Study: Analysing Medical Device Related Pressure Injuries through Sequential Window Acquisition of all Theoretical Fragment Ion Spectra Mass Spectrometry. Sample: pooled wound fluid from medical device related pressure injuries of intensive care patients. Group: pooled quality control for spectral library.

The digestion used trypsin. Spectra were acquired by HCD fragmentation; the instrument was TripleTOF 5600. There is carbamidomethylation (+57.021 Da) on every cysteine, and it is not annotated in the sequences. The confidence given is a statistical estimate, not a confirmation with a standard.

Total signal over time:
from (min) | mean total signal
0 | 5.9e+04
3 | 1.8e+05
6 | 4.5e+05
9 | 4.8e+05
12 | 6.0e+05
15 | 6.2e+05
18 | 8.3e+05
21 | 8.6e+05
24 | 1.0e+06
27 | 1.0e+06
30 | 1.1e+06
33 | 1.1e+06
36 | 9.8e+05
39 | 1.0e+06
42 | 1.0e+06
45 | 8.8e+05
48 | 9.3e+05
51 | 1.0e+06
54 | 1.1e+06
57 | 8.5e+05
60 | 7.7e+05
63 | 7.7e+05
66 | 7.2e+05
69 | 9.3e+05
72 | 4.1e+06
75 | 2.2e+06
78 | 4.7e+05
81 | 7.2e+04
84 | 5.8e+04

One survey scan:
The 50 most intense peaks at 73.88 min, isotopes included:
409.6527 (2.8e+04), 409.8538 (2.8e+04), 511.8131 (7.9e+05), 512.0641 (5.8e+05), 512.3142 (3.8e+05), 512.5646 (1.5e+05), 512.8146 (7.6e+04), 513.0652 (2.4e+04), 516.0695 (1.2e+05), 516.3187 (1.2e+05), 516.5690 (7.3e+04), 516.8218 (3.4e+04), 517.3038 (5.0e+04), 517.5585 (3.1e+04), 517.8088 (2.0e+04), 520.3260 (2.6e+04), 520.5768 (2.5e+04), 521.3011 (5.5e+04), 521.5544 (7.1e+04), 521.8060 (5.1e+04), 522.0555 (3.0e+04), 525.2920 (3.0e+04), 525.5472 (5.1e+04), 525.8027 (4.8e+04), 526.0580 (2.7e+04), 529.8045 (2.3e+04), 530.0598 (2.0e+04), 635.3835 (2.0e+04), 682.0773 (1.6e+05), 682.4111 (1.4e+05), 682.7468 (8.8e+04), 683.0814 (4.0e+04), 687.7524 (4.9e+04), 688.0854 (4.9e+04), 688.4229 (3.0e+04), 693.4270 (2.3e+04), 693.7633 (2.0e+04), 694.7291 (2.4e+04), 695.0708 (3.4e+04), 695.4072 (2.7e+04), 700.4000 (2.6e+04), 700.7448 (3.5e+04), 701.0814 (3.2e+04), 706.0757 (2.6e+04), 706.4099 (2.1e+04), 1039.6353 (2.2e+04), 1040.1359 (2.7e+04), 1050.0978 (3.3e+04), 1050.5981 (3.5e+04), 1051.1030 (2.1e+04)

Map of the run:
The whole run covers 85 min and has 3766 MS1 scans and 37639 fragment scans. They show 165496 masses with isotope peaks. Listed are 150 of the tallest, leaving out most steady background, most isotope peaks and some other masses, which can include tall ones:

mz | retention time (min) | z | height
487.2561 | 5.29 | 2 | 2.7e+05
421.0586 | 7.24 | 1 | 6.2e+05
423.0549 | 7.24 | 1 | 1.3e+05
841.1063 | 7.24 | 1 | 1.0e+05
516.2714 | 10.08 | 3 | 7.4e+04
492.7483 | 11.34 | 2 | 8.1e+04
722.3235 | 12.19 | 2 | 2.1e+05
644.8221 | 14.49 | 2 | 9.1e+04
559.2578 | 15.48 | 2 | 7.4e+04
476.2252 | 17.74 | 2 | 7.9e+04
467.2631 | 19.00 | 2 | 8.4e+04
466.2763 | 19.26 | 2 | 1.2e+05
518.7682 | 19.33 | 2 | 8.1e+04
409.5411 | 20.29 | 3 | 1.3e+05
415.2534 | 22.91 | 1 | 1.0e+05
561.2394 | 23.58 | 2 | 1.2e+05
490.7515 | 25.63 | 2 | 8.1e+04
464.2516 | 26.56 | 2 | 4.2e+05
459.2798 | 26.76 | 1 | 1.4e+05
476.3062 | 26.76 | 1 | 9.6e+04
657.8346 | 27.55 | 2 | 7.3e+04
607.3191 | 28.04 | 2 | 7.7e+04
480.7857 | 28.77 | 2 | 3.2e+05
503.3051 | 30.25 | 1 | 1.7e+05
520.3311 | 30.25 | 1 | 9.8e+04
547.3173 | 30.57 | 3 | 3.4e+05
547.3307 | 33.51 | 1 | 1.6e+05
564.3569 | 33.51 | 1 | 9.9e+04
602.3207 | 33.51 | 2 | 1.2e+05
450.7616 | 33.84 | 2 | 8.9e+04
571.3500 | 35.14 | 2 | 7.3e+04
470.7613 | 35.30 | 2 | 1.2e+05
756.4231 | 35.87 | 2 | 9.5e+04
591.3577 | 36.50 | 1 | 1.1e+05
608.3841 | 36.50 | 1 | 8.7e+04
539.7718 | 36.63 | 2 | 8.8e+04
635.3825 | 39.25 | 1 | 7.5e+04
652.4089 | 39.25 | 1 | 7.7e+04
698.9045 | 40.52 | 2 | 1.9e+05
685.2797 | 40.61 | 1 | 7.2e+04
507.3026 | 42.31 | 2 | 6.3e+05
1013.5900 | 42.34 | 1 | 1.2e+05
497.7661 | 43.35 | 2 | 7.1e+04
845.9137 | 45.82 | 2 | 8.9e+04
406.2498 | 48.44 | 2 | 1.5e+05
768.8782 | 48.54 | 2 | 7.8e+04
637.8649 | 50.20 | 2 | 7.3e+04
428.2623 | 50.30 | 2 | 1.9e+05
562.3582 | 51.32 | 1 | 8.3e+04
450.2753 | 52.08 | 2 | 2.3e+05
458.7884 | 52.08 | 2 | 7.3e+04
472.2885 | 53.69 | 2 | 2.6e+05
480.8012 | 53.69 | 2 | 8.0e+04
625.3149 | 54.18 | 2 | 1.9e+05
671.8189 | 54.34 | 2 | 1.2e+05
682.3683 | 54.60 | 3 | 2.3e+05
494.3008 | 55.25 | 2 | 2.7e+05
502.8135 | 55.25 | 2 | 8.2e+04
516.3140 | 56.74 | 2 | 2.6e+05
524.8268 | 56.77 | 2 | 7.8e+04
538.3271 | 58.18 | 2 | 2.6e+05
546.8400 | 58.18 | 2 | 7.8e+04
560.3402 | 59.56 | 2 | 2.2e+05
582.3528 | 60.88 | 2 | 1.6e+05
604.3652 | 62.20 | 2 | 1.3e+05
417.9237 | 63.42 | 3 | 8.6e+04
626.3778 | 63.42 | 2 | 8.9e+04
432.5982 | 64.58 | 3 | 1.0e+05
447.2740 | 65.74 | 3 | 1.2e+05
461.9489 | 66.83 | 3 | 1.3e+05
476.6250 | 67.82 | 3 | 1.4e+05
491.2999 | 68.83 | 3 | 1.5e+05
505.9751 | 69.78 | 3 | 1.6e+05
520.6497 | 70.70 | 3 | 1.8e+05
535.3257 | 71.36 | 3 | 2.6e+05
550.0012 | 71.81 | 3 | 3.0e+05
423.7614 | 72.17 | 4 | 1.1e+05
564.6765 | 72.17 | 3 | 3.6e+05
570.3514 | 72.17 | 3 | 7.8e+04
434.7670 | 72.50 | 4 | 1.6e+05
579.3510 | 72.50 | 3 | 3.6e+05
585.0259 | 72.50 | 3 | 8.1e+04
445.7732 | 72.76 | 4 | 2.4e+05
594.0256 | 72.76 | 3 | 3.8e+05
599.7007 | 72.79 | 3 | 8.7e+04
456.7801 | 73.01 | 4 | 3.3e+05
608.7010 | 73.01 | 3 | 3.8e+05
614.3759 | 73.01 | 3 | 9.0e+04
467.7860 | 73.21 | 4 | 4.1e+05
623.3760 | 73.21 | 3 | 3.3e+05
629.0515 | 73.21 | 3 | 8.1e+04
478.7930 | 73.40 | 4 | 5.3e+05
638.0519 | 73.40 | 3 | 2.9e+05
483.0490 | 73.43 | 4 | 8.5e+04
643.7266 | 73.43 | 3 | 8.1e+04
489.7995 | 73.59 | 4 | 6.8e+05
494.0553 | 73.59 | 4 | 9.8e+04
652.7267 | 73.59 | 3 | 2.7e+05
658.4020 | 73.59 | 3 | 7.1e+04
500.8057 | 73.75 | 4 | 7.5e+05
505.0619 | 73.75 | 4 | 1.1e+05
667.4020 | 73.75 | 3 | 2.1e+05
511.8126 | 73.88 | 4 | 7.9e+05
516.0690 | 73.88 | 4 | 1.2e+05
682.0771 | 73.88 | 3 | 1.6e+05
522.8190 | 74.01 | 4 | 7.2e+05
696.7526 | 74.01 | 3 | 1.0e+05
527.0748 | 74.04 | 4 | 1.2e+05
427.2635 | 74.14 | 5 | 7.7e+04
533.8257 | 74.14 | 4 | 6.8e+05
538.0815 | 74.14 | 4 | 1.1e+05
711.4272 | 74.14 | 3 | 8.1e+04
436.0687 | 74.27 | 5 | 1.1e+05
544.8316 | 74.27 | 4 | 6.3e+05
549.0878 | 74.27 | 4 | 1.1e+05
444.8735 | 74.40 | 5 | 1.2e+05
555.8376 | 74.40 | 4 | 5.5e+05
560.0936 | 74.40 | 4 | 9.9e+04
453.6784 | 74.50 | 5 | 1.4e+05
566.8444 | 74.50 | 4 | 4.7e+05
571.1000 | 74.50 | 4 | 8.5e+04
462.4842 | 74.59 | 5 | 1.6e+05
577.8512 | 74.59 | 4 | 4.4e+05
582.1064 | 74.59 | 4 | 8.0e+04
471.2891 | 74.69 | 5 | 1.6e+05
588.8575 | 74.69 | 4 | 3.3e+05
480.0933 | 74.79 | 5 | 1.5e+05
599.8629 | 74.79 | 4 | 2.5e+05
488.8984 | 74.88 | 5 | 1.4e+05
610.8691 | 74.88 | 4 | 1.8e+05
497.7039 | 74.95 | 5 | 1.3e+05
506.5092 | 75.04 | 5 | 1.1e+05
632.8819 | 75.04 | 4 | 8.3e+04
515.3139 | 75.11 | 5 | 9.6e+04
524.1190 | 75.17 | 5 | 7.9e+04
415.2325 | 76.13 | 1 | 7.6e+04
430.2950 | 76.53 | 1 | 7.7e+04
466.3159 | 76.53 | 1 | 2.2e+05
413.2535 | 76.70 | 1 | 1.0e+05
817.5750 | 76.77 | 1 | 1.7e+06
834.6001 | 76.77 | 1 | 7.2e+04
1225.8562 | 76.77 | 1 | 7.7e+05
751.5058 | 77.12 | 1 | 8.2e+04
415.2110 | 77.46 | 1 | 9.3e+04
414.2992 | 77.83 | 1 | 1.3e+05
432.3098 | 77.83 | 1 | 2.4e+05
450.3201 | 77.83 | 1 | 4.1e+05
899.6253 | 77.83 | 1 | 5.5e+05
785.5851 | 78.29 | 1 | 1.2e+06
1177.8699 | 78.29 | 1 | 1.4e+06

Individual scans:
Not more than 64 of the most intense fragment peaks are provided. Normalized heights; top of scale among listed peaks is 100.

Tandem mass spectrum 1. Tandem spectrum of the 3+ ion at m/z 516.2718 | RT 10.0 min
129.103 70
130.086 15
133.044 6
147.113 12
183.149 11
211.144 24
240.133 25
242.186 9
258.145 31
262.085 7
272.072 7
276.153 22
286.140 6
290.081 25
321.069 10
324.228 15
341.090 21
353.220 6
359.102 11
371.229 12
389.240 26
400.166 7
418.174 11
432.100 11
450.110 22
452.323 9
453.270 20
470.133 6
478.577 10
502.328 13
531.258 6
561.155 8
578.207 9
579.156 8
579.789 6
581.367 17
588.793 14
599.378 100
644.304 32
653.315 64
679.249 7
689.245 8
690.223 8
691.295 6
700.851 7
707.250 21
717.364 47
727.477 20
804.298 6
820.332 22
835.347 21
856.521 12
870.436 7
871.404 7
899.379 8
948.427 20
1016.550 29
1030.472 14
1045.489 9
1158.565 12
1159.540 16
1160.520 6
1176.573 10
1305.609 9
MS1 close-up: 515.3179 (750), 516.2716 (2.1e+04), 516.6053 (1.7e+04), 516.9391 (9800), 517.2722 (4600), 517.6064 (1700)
What each peak is: 147.113 = y1, 276.153 = y2, 389.240 = y3, 502.328 = y4, 599.378 = y5, 727.477 = y6, 856.521 = y7, 1016.550 = y8, 1176.573 = y9, 588.793 = y9^2, 1305.609 = y10, 653.315 = y10^2, 717.364 = y11^2, 478.577 = y11^3, 242.186 = b2, 371.229 = b3, 531.258 = b4, 691.295 = b5, 820.332 = b6, 948.427 = b7, 1045.489 = b8, 1158.565 = b9, 579.789 = b9^2, 700.851 = b11^2, 129.103 = y1-18, 130.086 = y1-17, 258.145 = y2-18, 581.367 = y5-18, 1159.540 = y9-17, 644.304 = y10-18^2, 353.220 = b3-18, 183.149 = internal PL-28, 211.144 = internal PL, 262.085 = internal EC-28, 272.072 = internal EC-18, 290.081 = internal EC, 321.069 = internal CC, 324.228 = internal PLL, 400.166 = internal KEC-18, 418.174 = internal KEC, 432.100 = internal ECC-18, 450.110 = internal ECC, 452.323 = internal KPLL, 453.270 = internal PLLE, 578.207 = internal KECC, 579.156 = internal ECCE, 133.044 = immonium C(cam)
Candidate: LKECCEKPLLEK
Estimated probability: 0.99
From: Albumin (ALB, P02768)

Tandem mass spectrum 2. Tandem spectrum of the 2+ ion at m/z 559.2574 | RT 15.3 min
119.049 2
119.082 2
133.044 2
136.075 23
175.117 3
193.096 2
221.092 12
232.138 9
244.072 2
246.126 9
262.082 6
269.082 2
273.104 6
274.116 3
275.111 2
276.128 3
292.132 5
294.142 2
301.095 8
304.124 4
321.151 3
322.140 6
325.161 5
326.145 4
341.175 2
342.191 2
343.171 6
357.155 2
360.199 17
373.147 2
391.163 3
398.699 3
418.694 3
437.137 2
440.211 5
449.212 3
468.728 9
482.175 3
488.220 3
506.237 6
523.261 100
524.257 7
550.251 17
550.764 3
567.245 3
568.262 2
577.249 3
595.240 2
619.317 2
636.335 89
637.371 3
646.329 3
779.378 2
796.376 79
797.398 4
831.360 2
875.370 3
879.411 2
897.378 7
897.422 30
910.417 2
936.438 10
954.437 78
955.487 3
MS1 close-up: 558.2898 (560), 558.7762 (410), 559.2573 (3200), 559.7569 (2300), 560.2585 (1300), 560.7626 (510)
What each peak is: 175.117 = y1, 232.138 = y2, 360.199 = y3, 523.261 = y4, 636.335 = y5, 796.376 = y6, 398.699 = y6^2, 897.422 = y7, 449.212 = y7^2, 954.437 = y8, 221.092 = b2, 322.140 = b3, 482.175 = b4, 343.171 = y3-17, 506.237 = y4-17, 619.317 = y5-17, 879.411 = y7-18, 440.211 = y7-18^2, 936.438 = y8-18, 468.728 = y8-18^2, 304.124 = b3-18, 577.249 = b5-18, 193.096 = a2, 294.142 = a3, 550.251 = precursor-18^2, 244.072 = internal TC-18, 262.082 = internal TC, 133.044 = immonium C(cam), 136.075 = immonium Y
Candidate: YGTCIYQGR
Estimated probability: 0.99
From: Neutrophil defensin 3 (DEFA3, P59666) (or a close relative)

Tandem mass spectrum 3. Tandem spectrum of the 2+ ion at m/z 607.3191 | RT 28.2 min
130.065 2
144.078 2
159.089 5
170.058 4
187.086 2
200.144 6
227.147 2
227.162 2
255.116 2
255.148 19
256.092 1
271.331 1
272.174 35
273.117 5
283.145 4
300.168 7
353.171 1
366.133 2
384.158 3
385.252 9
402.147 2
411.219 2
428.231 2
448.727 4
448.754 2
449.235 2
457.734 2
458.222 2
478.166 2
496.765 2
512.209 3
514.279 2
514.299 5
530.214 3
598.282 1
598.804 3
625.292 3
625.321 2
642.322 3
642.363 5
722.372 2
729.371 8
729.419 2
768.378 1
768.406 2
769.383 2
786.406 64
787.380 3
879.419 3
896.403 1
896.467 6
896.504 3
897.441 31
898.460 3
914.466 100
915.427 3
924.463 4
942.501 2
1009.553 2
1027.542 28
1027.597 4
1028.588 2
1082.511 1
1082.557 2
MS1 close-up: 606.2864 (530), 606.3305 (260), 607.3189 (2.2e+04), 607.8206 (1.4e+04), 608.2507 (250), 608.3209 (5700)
What each peak is: 272.174 = y2, 385.252 = y3, 514.299 = y4, 642.363 = y5, 786.406 = y7, 914.466 = y8, 457.734 = y8^2, 1027.542 = y9, 514.279 = y9^2, 300.168 = b2, 428.231 = b3, 255.148 = y2-17, 625.321 = y5-17, 768.406 = y7-18, 769.383 = y7-17, 896.467 = y8-18, 897.441 = y8-17, 448.727 = y8-18^2, 1009.553 = y9-18, 924.463 = b8-18, 598.804 = precursor-17^2, 273.117 = internal QGS, 458.222 = internal SQEL, 159.089 = immonium W
Candidate: WLQGSQELPR
Estimated probability: 0.99
From: Immunoglobulin heavy constant alpha 1 (IGHA1, P01876) (or a close relative)

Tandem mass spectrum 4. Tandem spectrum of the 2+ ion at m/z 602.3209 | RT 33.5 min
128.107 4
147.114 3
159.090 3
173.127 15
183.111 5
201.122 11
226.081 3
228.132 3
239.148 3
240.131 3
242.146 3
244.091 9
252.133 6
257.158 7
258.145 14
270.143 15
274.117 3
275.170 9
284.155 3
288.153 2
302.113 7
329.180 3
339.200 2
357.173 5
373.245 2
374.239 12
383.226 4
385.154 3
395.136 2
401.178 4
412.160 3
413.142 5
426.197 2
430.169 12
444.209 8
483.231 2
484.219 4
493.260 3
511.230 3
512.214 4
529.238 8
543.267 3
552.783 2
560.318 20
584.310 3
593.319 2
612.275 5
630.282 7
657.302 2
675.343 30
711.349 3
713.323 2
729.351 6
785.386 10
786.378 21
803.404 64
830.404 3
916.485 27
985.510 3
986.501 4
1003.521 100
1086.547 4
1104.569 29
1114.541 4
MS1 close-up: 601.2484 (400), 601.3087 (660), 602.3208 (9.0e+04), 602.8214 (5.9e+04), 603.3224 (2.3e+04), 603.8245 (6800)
What each peak is: 147.114 = y1, 275.170 = y2, 374.239 = y3, 560.318 = y4, 675.343 = y5, 803.404 = y6, 916.485 = y7, 1003.521 = y8, 1104.569 = y9, 552.783 = y9^2, 201.122 = b2, 288.153 = b3, 830.404 = b7, 257.158 = y2-18, 258.145 = y2-17, 785.386 = y6-18, 786.378 = y6-17, 985.510 = y8-18, 986.501 = y8-17, 493.260 = y8-18^2, 1086.547 = y9-18, 183.111 = b2-18, 270.143 = b3-18, 383.226 = b4-18, 173.127 = a2, 593.319 = precursor-18^2, 228.132 = internal VQ, 244.091 = internal QD, 274.117 = internal DW-28, 302.113 = internal DW, 329.180 = internal SIQ, 357.173 = internal IQD, 401.178 = internal DWV, 430.169 = internal QDW, 444.209 = internal SIQD, 529.238 = internal QDWV, 159.090 = immonium W
Candidate: VTSIQDWVQK
Estimated probability: 0.99
From: Haptoglobin (HP, P00738)

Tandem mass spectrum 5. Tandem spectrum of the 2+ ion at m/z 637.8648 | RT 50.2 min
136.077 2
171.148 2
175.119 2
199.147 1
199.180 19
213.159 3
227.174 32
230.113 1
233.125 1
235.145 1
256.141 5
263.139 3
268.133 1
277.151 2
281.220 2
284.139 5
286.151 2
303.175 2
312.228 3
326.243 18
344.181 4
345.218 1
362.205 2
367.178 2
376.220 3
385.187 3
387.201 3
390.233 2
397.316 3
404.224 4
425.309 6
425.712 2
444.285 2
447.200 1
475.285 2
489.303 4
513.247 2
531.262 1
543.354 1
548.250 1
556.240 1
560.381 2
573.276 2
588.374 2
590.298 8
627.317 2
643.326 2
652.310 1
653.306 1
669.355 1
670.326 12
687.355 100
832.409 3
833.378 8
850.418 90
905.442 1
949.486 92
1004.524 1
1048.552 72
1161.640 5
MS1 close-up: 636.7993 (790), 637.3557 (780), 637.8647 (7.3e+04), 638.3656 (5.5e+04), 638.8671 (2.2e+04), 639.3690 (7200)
What each peak is: 175.119 = y1, 303.175 = y2, 404.224 = y3, 590.298 = y4, 687.355 = y5, 344.181 = y5^2, 850.418 = y6, 425.712 = y6^2, 949.486 = y7, 1048.552 = y8, 1161.640 = y9, 227.174 = b2, 326.243 = b3, 425.309 = b4, 588.374 = b5, 286.151 = y2-17, 387.201 = y3-17, 573.276 = y4-17, 670.326 = y5-17, 832.409 = y6-18, 199.180 = a2, 397.316 = a4, 560.381 = a5, 213.159 = internal LV, 230.113 = internal TQ, 235.145 = internal VY-28, 263.139 = internal VY, 284.139 = internal PW, 312.228 = internal LVV, 362.205 = internal VVY, 385.187 = internal PWT, 447.200 = internal YPW, 513.247 = internal PWTQ, 548.250 = internal YPWT, 136.077 = immonium Y
Candidate: LLVVYPWTQR
Estimated probability: 0.99
From: Hemoglobin subunit beta (HBB, P68871) (or a close relative)

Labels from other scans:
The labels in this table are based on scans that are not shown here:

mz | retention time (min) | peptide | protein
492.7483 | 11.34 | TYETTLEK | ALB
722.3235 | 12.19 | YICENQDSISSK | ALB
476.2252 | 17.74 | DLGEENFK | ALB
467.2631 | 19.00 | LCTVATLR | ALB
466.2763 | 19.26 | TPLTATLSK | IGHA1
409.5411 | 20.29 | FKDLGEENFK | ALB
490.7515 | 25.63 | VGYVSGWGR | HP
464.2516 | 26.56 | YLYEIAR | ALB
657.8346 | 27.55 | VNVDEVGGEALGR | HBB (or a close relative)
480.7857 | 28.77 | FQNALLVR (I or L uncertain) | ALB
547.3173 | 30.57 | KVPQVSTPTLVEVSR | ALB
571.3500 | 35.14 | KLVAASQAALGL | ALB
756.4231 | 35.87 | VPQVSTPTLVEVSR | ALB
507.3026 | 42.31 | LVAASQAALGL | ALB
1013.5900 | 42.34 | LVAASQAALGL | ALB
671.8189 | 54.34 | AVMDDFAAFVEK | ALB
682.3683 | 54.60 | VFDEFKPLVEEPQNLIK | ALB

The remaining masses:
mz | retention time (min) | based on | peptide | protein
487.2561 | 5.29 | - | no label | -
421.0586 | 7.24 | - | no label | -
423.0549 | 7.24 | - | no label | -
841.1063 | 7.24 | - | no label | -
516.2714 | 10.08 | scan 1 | LKECCEKPLLEK | ALB
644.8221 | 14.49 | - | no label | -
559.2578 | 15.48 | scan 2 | YGTCIYQGR | DEFA3 (or a close relative)
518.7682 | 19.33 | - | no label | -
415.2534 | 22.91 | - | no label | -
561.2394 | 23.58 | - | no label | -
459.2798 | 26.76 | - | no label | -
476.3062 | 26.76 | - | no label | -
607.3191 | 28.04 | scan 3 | WLQGSQELPR | IGHA1 (or a close relative)
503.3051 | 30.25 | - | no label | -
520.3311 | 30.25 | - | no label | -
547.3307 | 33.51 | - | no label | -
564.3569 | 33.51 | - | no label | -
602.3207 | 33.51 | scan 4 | VTSIQDWVQK | HP
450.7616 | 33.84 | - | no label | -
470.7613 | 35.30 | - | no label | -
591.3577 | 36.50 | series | likely a PEG-type polymer or detergent, one of a series with steps of C2H4O | -
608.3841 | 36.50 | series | likely a PEG-type polymer or detergent, one of a series with steps of C2H4O | -
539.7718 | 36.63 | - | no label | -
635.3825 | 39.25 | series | likely a PEG-type polymer or detergent, one of a series with steps of C2H4O | -
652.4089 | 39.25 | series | likely a PEG-type polymer or detergent, one of a series with steps of C2H4O | -
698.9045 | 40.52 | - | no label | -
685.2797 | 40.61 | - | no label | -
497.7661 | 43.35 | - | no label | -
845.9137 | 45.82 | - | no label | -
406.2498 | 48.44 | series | likely a PEG-type polymer or detergent, one of a series with steps of C2H4O | -
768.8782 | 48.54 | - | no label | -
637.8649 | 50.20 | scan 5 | LLVVYPWTQR | HBB (or a close relative)
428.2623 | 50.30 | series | likely a PEG-type polymer or detergent, one of a series with steps of C2H4O | -
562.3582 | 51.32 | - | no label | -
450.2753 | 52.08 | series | likely a PEG-type polymer or detergent, one of a series with steps of C2H4O | -
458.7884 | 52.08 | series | likely a PEG-type polymer or detergent, one of a series with steps of C2H4O | -
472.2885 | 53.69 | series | likely a PEG-type polymer or detergent, one of a series with steps of C2H4O | -
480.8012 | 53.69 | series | likely a PEG-type polymer or detergent, one of a series with steps of C2H4O | -
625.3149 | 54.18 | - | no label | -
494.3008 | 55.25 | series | likely a PEG-type polymer or detergent, one of a series with steps of C2H4O | -
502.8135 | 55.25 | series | likely a PEG-type polymer or detergent, one of a series with steps of C2H4O | -
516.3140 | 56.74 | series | likely a PEG-type polymer or detergent, one of a series with steps of C2H4O | -
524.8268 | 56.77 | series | likely a PEG-type polymer or detergent, one of a series with steps of C2H4O | -
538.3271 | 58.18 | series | likely a PEG-type polymer or detergent, one of a series with steps of C2H4O | -
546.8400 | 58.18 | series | likely a PEG-type polymer or detergent, one of a series with steps of C2H4O | -
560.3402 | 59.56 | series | likely a PEG-type polymer or detergent, one of a series with steps of C2H4O | -
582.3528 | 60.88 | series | likely a PEG-type polymer or detergent, one of a series with steps of C2H4O | -
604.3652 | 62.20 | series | likely a PEG-type polymer or detergent, one of a series with steps of C2H4O | -
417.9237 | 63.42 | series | likely a PEG-type polymer or detergent, one of a series with steps of C2H4O | -
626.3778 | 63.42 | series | likely a PEG-type polymer or detergent, one of a series with steps of C2H4O | -
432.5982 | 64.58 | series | likely a PEG-type polymer or detergent, one of a series with steps of C2H4O | -
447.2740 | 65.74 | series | likely a PEG-type polymer or detergent, one of a series with steps of C2H4O | -
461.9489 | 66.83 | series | likely a PEG-type polymer or detergent, one of a series with steps of C2H4O | -
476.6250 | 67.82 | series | likely a PEG-type polymer or detergent, one of a series with steps of C2H4O | -
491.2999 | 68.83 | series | likely a PEG-type polymer or detergent, one of a series with steps of C2H4O | -
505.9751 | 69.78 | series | likely a PEG-type polymer or detergent, one of a series with steps of C2H4O | -
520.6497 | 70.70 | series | likely a PEG-type polymer or detergent, one of a series with steps of C2H4O | -
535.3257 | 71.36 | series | likely a PEG-type polymer or detergent, one of a series with steps of C2H4O | -
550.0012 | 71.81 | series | likely a PEG-type polymer or detergent, one of a series with steps of C2H4O | -
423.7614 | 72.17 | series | likely a PEG-type polymer or detergent, one of a series with steps of C2H4O | -
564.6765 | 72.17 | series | likely a PEG-type polymer or detergent, one of a series with steps of C2H4O | -
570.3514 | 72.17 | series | likely a PEG-type polymer or detergent, one of a series with steps of C2H4O | -
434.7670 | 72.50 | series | likely a PEG-type polymer or detergent, one of a series with steps of C2H4O | -
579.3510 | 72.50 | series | likely a PEG-type polymer or detergent, one of a series with steps of C2H4O | -
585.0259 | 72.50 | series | likely a PEG-type polymer or detergent, one of a series with steps of C2H4O | -
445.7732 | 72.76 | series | likely a PEG-type polymer or detergent, one of a series with steps of C2H4O | -
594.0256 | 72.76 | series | likely a PEG-type polymer or detergent, one of a series with steps of C2H4O | -
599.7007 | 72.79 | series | likely a PEG-type polymer or detergent, one of a series with steps of C2H4O | -
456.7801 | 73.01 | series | likely a PEG-type polymer or detergent, one of a series with steps of C2H4O | -
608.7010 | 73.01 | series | likely a PEG-type polymer or detergent, one of a series with steps of C2H4O | -
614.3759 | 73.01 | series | likely a PEG-type polymer or detergent, one of a series with steps of C2H4O | -
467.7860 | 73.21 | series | likely a PEG-type polymer or detergent, one of a series with steps of C2H4O | -
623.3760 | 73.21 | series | likely a PEG-type polymer or detergent, one of a series with steps of C2H4O | -
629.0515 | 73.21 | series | likely a PEG-type polymer or detergent, one of a series with steps of C2H4O | -
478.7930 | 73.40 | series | likely a PEG-type polymer or detergent, one of a series with steps of C2H4O | -
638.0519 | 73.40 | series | likely a PEG-type polymer or detergent, one of a series with steps of C2H4O | -
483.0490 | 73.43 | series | likely a PEG-type polymer or detergent, one of a series with steps of C2H4O | -
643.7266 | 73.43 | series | likely a PEG-type polymer or detergent, one of a series with steps of C2H4O | -
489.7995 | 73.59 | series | likely a PEG-type polymer or detergent, one of a series with steps of C2H4O | -
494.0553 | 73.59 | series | likely a PEG-type polymer or detergent, one of a series with steps of C2H4O | -
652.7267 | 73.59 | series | likely a PEG-type polymer or detergent, one of a series with steps of C2H4O | -
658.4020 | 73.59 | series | likely a PEG-type polymer or detergent, one of a series with steps of C2H4O | -
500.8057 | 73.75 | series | likely a PEG-type polymer or detergent, one of a series with steps of C2H4O | -
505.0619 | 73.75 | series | likely a PEG-type polymer or detergent, one of a series with steps of C2H4O | -
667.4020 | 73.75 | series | likely a PEG-type polymer or detergent, one of a series with steps of C2H4O | -
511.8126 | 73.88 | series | likely a PEG-type polymer or detergent, one of a series with steps of C2H4O | -
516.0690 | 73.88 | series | likely a PEG-type polymer or detergent, one of a series with steps of C2H4O | -
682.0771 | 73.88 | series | likely a PEG-type polymer or detergent, one of a series with steps of C2H4O | -
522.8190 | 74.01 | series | likely a PEG-type polymer or detergent, one of a series with steps of C2H4O | -
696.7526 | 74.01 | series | likely a PEG-type polymer or detergent, one of a series with steps of C2H4O | -
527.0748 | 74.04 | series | likely a PEG-type polymer or detergent, one of a series with steps of C2H4O | -
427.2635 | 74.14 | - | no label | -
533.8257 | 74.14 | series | likely a PEG-type polymer or detergent, one of a series with steps of C2H4O | -
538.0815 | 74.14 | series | likely a PEG-type polymer or detergent, one of a series with steps of C2H4O | -
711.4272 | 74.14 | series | likely a PEG-type polymer or detergent, one of a series with steps of C2H4O | -
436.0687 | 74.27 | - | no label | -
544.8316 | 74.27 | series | likely a PEG-type polymer or detergent, one of a series with steps of C2H4O | -
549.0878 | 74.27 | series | likely a PEG-type polymer or detergent, one of a series with steps of C2H4O | -
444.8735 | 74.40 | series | likely a PEG-type polymer or detergent, one of a series with steps of C2H4O | -
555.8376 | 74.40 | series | likely a PEG-type polymer or detergent, one of a series with steps of C2H4O | -
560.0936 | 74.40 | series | likely a PEG-type polymer or detergent, one of a series with steps of C2H4O | -
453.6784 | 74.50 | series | likely a PEG-type polymer or detergent, one of a series with steps of C2H4O | -
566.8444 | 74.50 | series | likely a PEG-type polymer or detergent, one of a series with steps of C2H4O | -
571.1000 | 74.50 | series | likely a PEG-type polymer or detergent, one of a series with steps of C2H4O | -
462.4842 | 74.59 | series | likely a PEG-type polymer or detergent, one of a series with steps of C2H4O | -
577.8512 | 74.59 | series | likely a PEG-type polymer or detergent, one of a series with steps of C2H4O | -
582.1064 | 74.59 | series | likely a PEG-type polymer or detergent, one of a series with steps of C2H4O | -
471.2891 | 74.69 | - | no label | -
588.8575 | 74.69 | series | likely a PEG-type polymer or detergent, one of a series with steps of C2H4O | -
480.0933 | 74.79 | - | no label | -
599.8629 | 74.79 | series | likely a PEG-type polymer or detergent, one of a series with steps of C2H4O | -
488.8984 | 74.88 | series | likely a PEG-type polymer or detergent, one of a series with steps of C2H4O | -
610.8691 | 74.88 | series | likely a PEG-type polymer or detergent, one of a series with steps of C2H4O | -
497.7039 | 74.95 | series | likely a PEG-type polymer or detergent, one of a series with steps of C2H4O | -
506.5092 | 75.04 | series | likely a PEG-type polymer or detergent, one of a series with steps of C2H4O | -
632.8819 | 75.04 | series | likely a PEG-type polymer or detergent, one of a series with steps of C2H4O | -
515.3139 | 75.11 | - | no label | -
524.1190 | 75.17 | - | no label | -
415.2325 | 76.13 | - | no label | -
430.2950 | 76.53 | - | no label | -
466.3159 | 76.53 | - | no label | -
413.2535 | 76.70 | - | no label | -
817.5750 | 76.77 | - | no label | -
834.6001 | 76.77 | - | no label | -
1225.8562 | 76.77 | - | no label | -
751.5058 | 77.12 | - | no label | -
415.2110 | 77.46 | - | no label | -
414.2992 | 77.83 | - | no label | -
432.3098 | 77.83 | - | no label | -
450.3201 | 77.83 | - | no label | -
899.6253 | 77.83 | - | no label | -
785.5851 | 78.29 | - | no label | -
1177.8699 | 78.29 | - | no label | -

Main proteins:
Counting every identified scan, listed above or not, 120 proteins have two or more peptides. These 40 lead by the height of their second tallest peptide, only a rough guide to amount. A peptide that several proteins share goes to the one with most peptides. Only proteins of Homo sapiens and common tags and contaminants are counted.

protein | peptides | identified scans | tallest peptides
Albumin (ALB, P02768) | 58 | 161 | 6.3e+05 4.7e+05 4.2e+05
Haptoglobin (HP, P00738) | 21 | 39 | 1.2e+05 8.1e+04 4.8e+04
Immunoglobulin heavy constant alpha 1 (IGHA1, P01876) | 15 | 33 | 1.2e+05 7.7e+04 5.0e+04
Hemoglobin subunit beta (HBB, P68871) | 10 | 20 | 8.9e+04 7.3e+04 7.3e+04
Neutrophil defensin 3 (DEFA3, P59666) (or a close relative) | 3 | 4 | 7.4e+04 4.5e+04 1.0e+04
Actin, cytoplasmic 2 (ACTG1, P63261) | 12 | 26 | 4.8e+04 3.2e+04 1.9e+04
Fatty acid-binding protein 5 (FABP5, Q01469) | 10 | 17 | 6.5e+04 3.2e+04 1.4e+04
Alpha-1-antitrypsin (SERPINA1, P01009) | 11 | 14 | 6.4e+04 2.8e+04 1.6e+04
Immunoglobulin heavy constant gamma 3 (IGHG3, P01860) | 7 | 11 | 2.5e+04 1.7e+04 1.7e+04
Alpha-amylase 1A (AMY1A, P0DUB6) | 21 | 32 | 2.3e+04 1.5e+04 1.5e+04
Hemoglobin subunit alpha (HBA1, P69905) | 6 | 8 | 4.1e+04 1.1e+04 9200
Immunoglobulin lambda constant 2 (IGLC2, P0DOY2) (or a close relative) | 7 | 11 | 1.2e+04 1.0e+04 4300
Pancreatic adenocarcinoma up-regulated factor (ZG16B, Q96DA0) | 4 | 5 | 3.2e+04 1.0e+04 4200
Polymeric immunoglobulin receptor (PIGR, P01833) | 18 | 22 | 1.1e+04 9900 9200
Serotransferrin (TF, P02787) | 17 | 22 | 1.6e+04 9500 8000
Alpha-1-antichymotrypsin (SERPINA3, P01011) | 5 | 9 | 1.0e+04 9400 8500
Keratin, type I cytoskeletal 13 (KRT13, P13646) | 7 | 9 | 9400 9200 9100
Lactotransferrin (LTF, P02788) | 14 | 16 | 5.3e+04 9100 5900
Histone H2B type 3-B (H2BC26, Q8N257) (or a close relative) | 4 | 6 | 1.6e+04 8900 1400
Glyceraldehyde-3-phosphate dehydrogenase (GAPDH, P04406) | 8 | 10 | 1.2e+04 8800 8400
Alpha-2-macroglobulin (A2M, P01023) | 22 | 30 | 9000 8400 6100
Complement C3 (C3, P01024) | 18 | 20 | 1.4e+04 8400 4500
Alpha-enolase (ENO1, P06733) | 4 | 4 | 1.1e+04 7700 3100
Glutathione S-transferase P (GSTP1, P09211) | 4 | 6 | 1.1e+04 7200 3700
Matrix metalloproteinase-9 (MMP9, P14780) | 11 | 14 | 1.2e+04 6900 4500
Thioredoxin (TXN, P10599) | 5 | 5 | 7800 6700 5100
Histone H4 (H4C1, P62805) | 4 | 4 | 1.4e+04 6700 2200
Plastin-2 (LCP1, P13796) | 13 | 16 | 7500 6400 4500
Apolipoprotein A-I (APOA1, P02647) | 5 | 8 | 1.2e+04 6400 3700
Alpha-1-acid glycoprotein 1 (ORM1, P02763) | 4 | 6 | 7200 6400 3900
Hemopexin (HPX, P02790) | 6 | 7 | 6900 6300 5400
Scavenger receptor cysteine-rich domain-containing protein DMBT1 (DMBT1, Q9UGM3) | 8 | 13 | 2.1e+04 6100 2100
Histone H3.3 (H3-3A, P84243) (or a close relative) | 2 | 2 | 3.6e+04 6000
Neutrophil gelatinase-associated lipocalin (LCN2, P80188) | 3 | 7 | 8500 5900 4900
Prolactin-inducible protein (PIP, P12273) | 6 | 9 | 9300 5800 4700
Histone H2A type 1-B/E (H2AC4, P04908) (or a close relative) | 3 | 3 | 9000 5800 4600
Immunoglobulin heavy constant gamma 2 (IGHG2, P01859) (or a close relative) | 2 | 3 | 9900 5700
Trypsin (P00761, Sus scrofa), a common contaminant | 3 | 5 | 7800 5600 1300
Profilin-1 (PFN1, P07737) | 5 | 7 | 9800 5300 1800
Alpha-1B-glycoprotein (A1BG, P04217) | 5 | 5 | 5300 5300 1300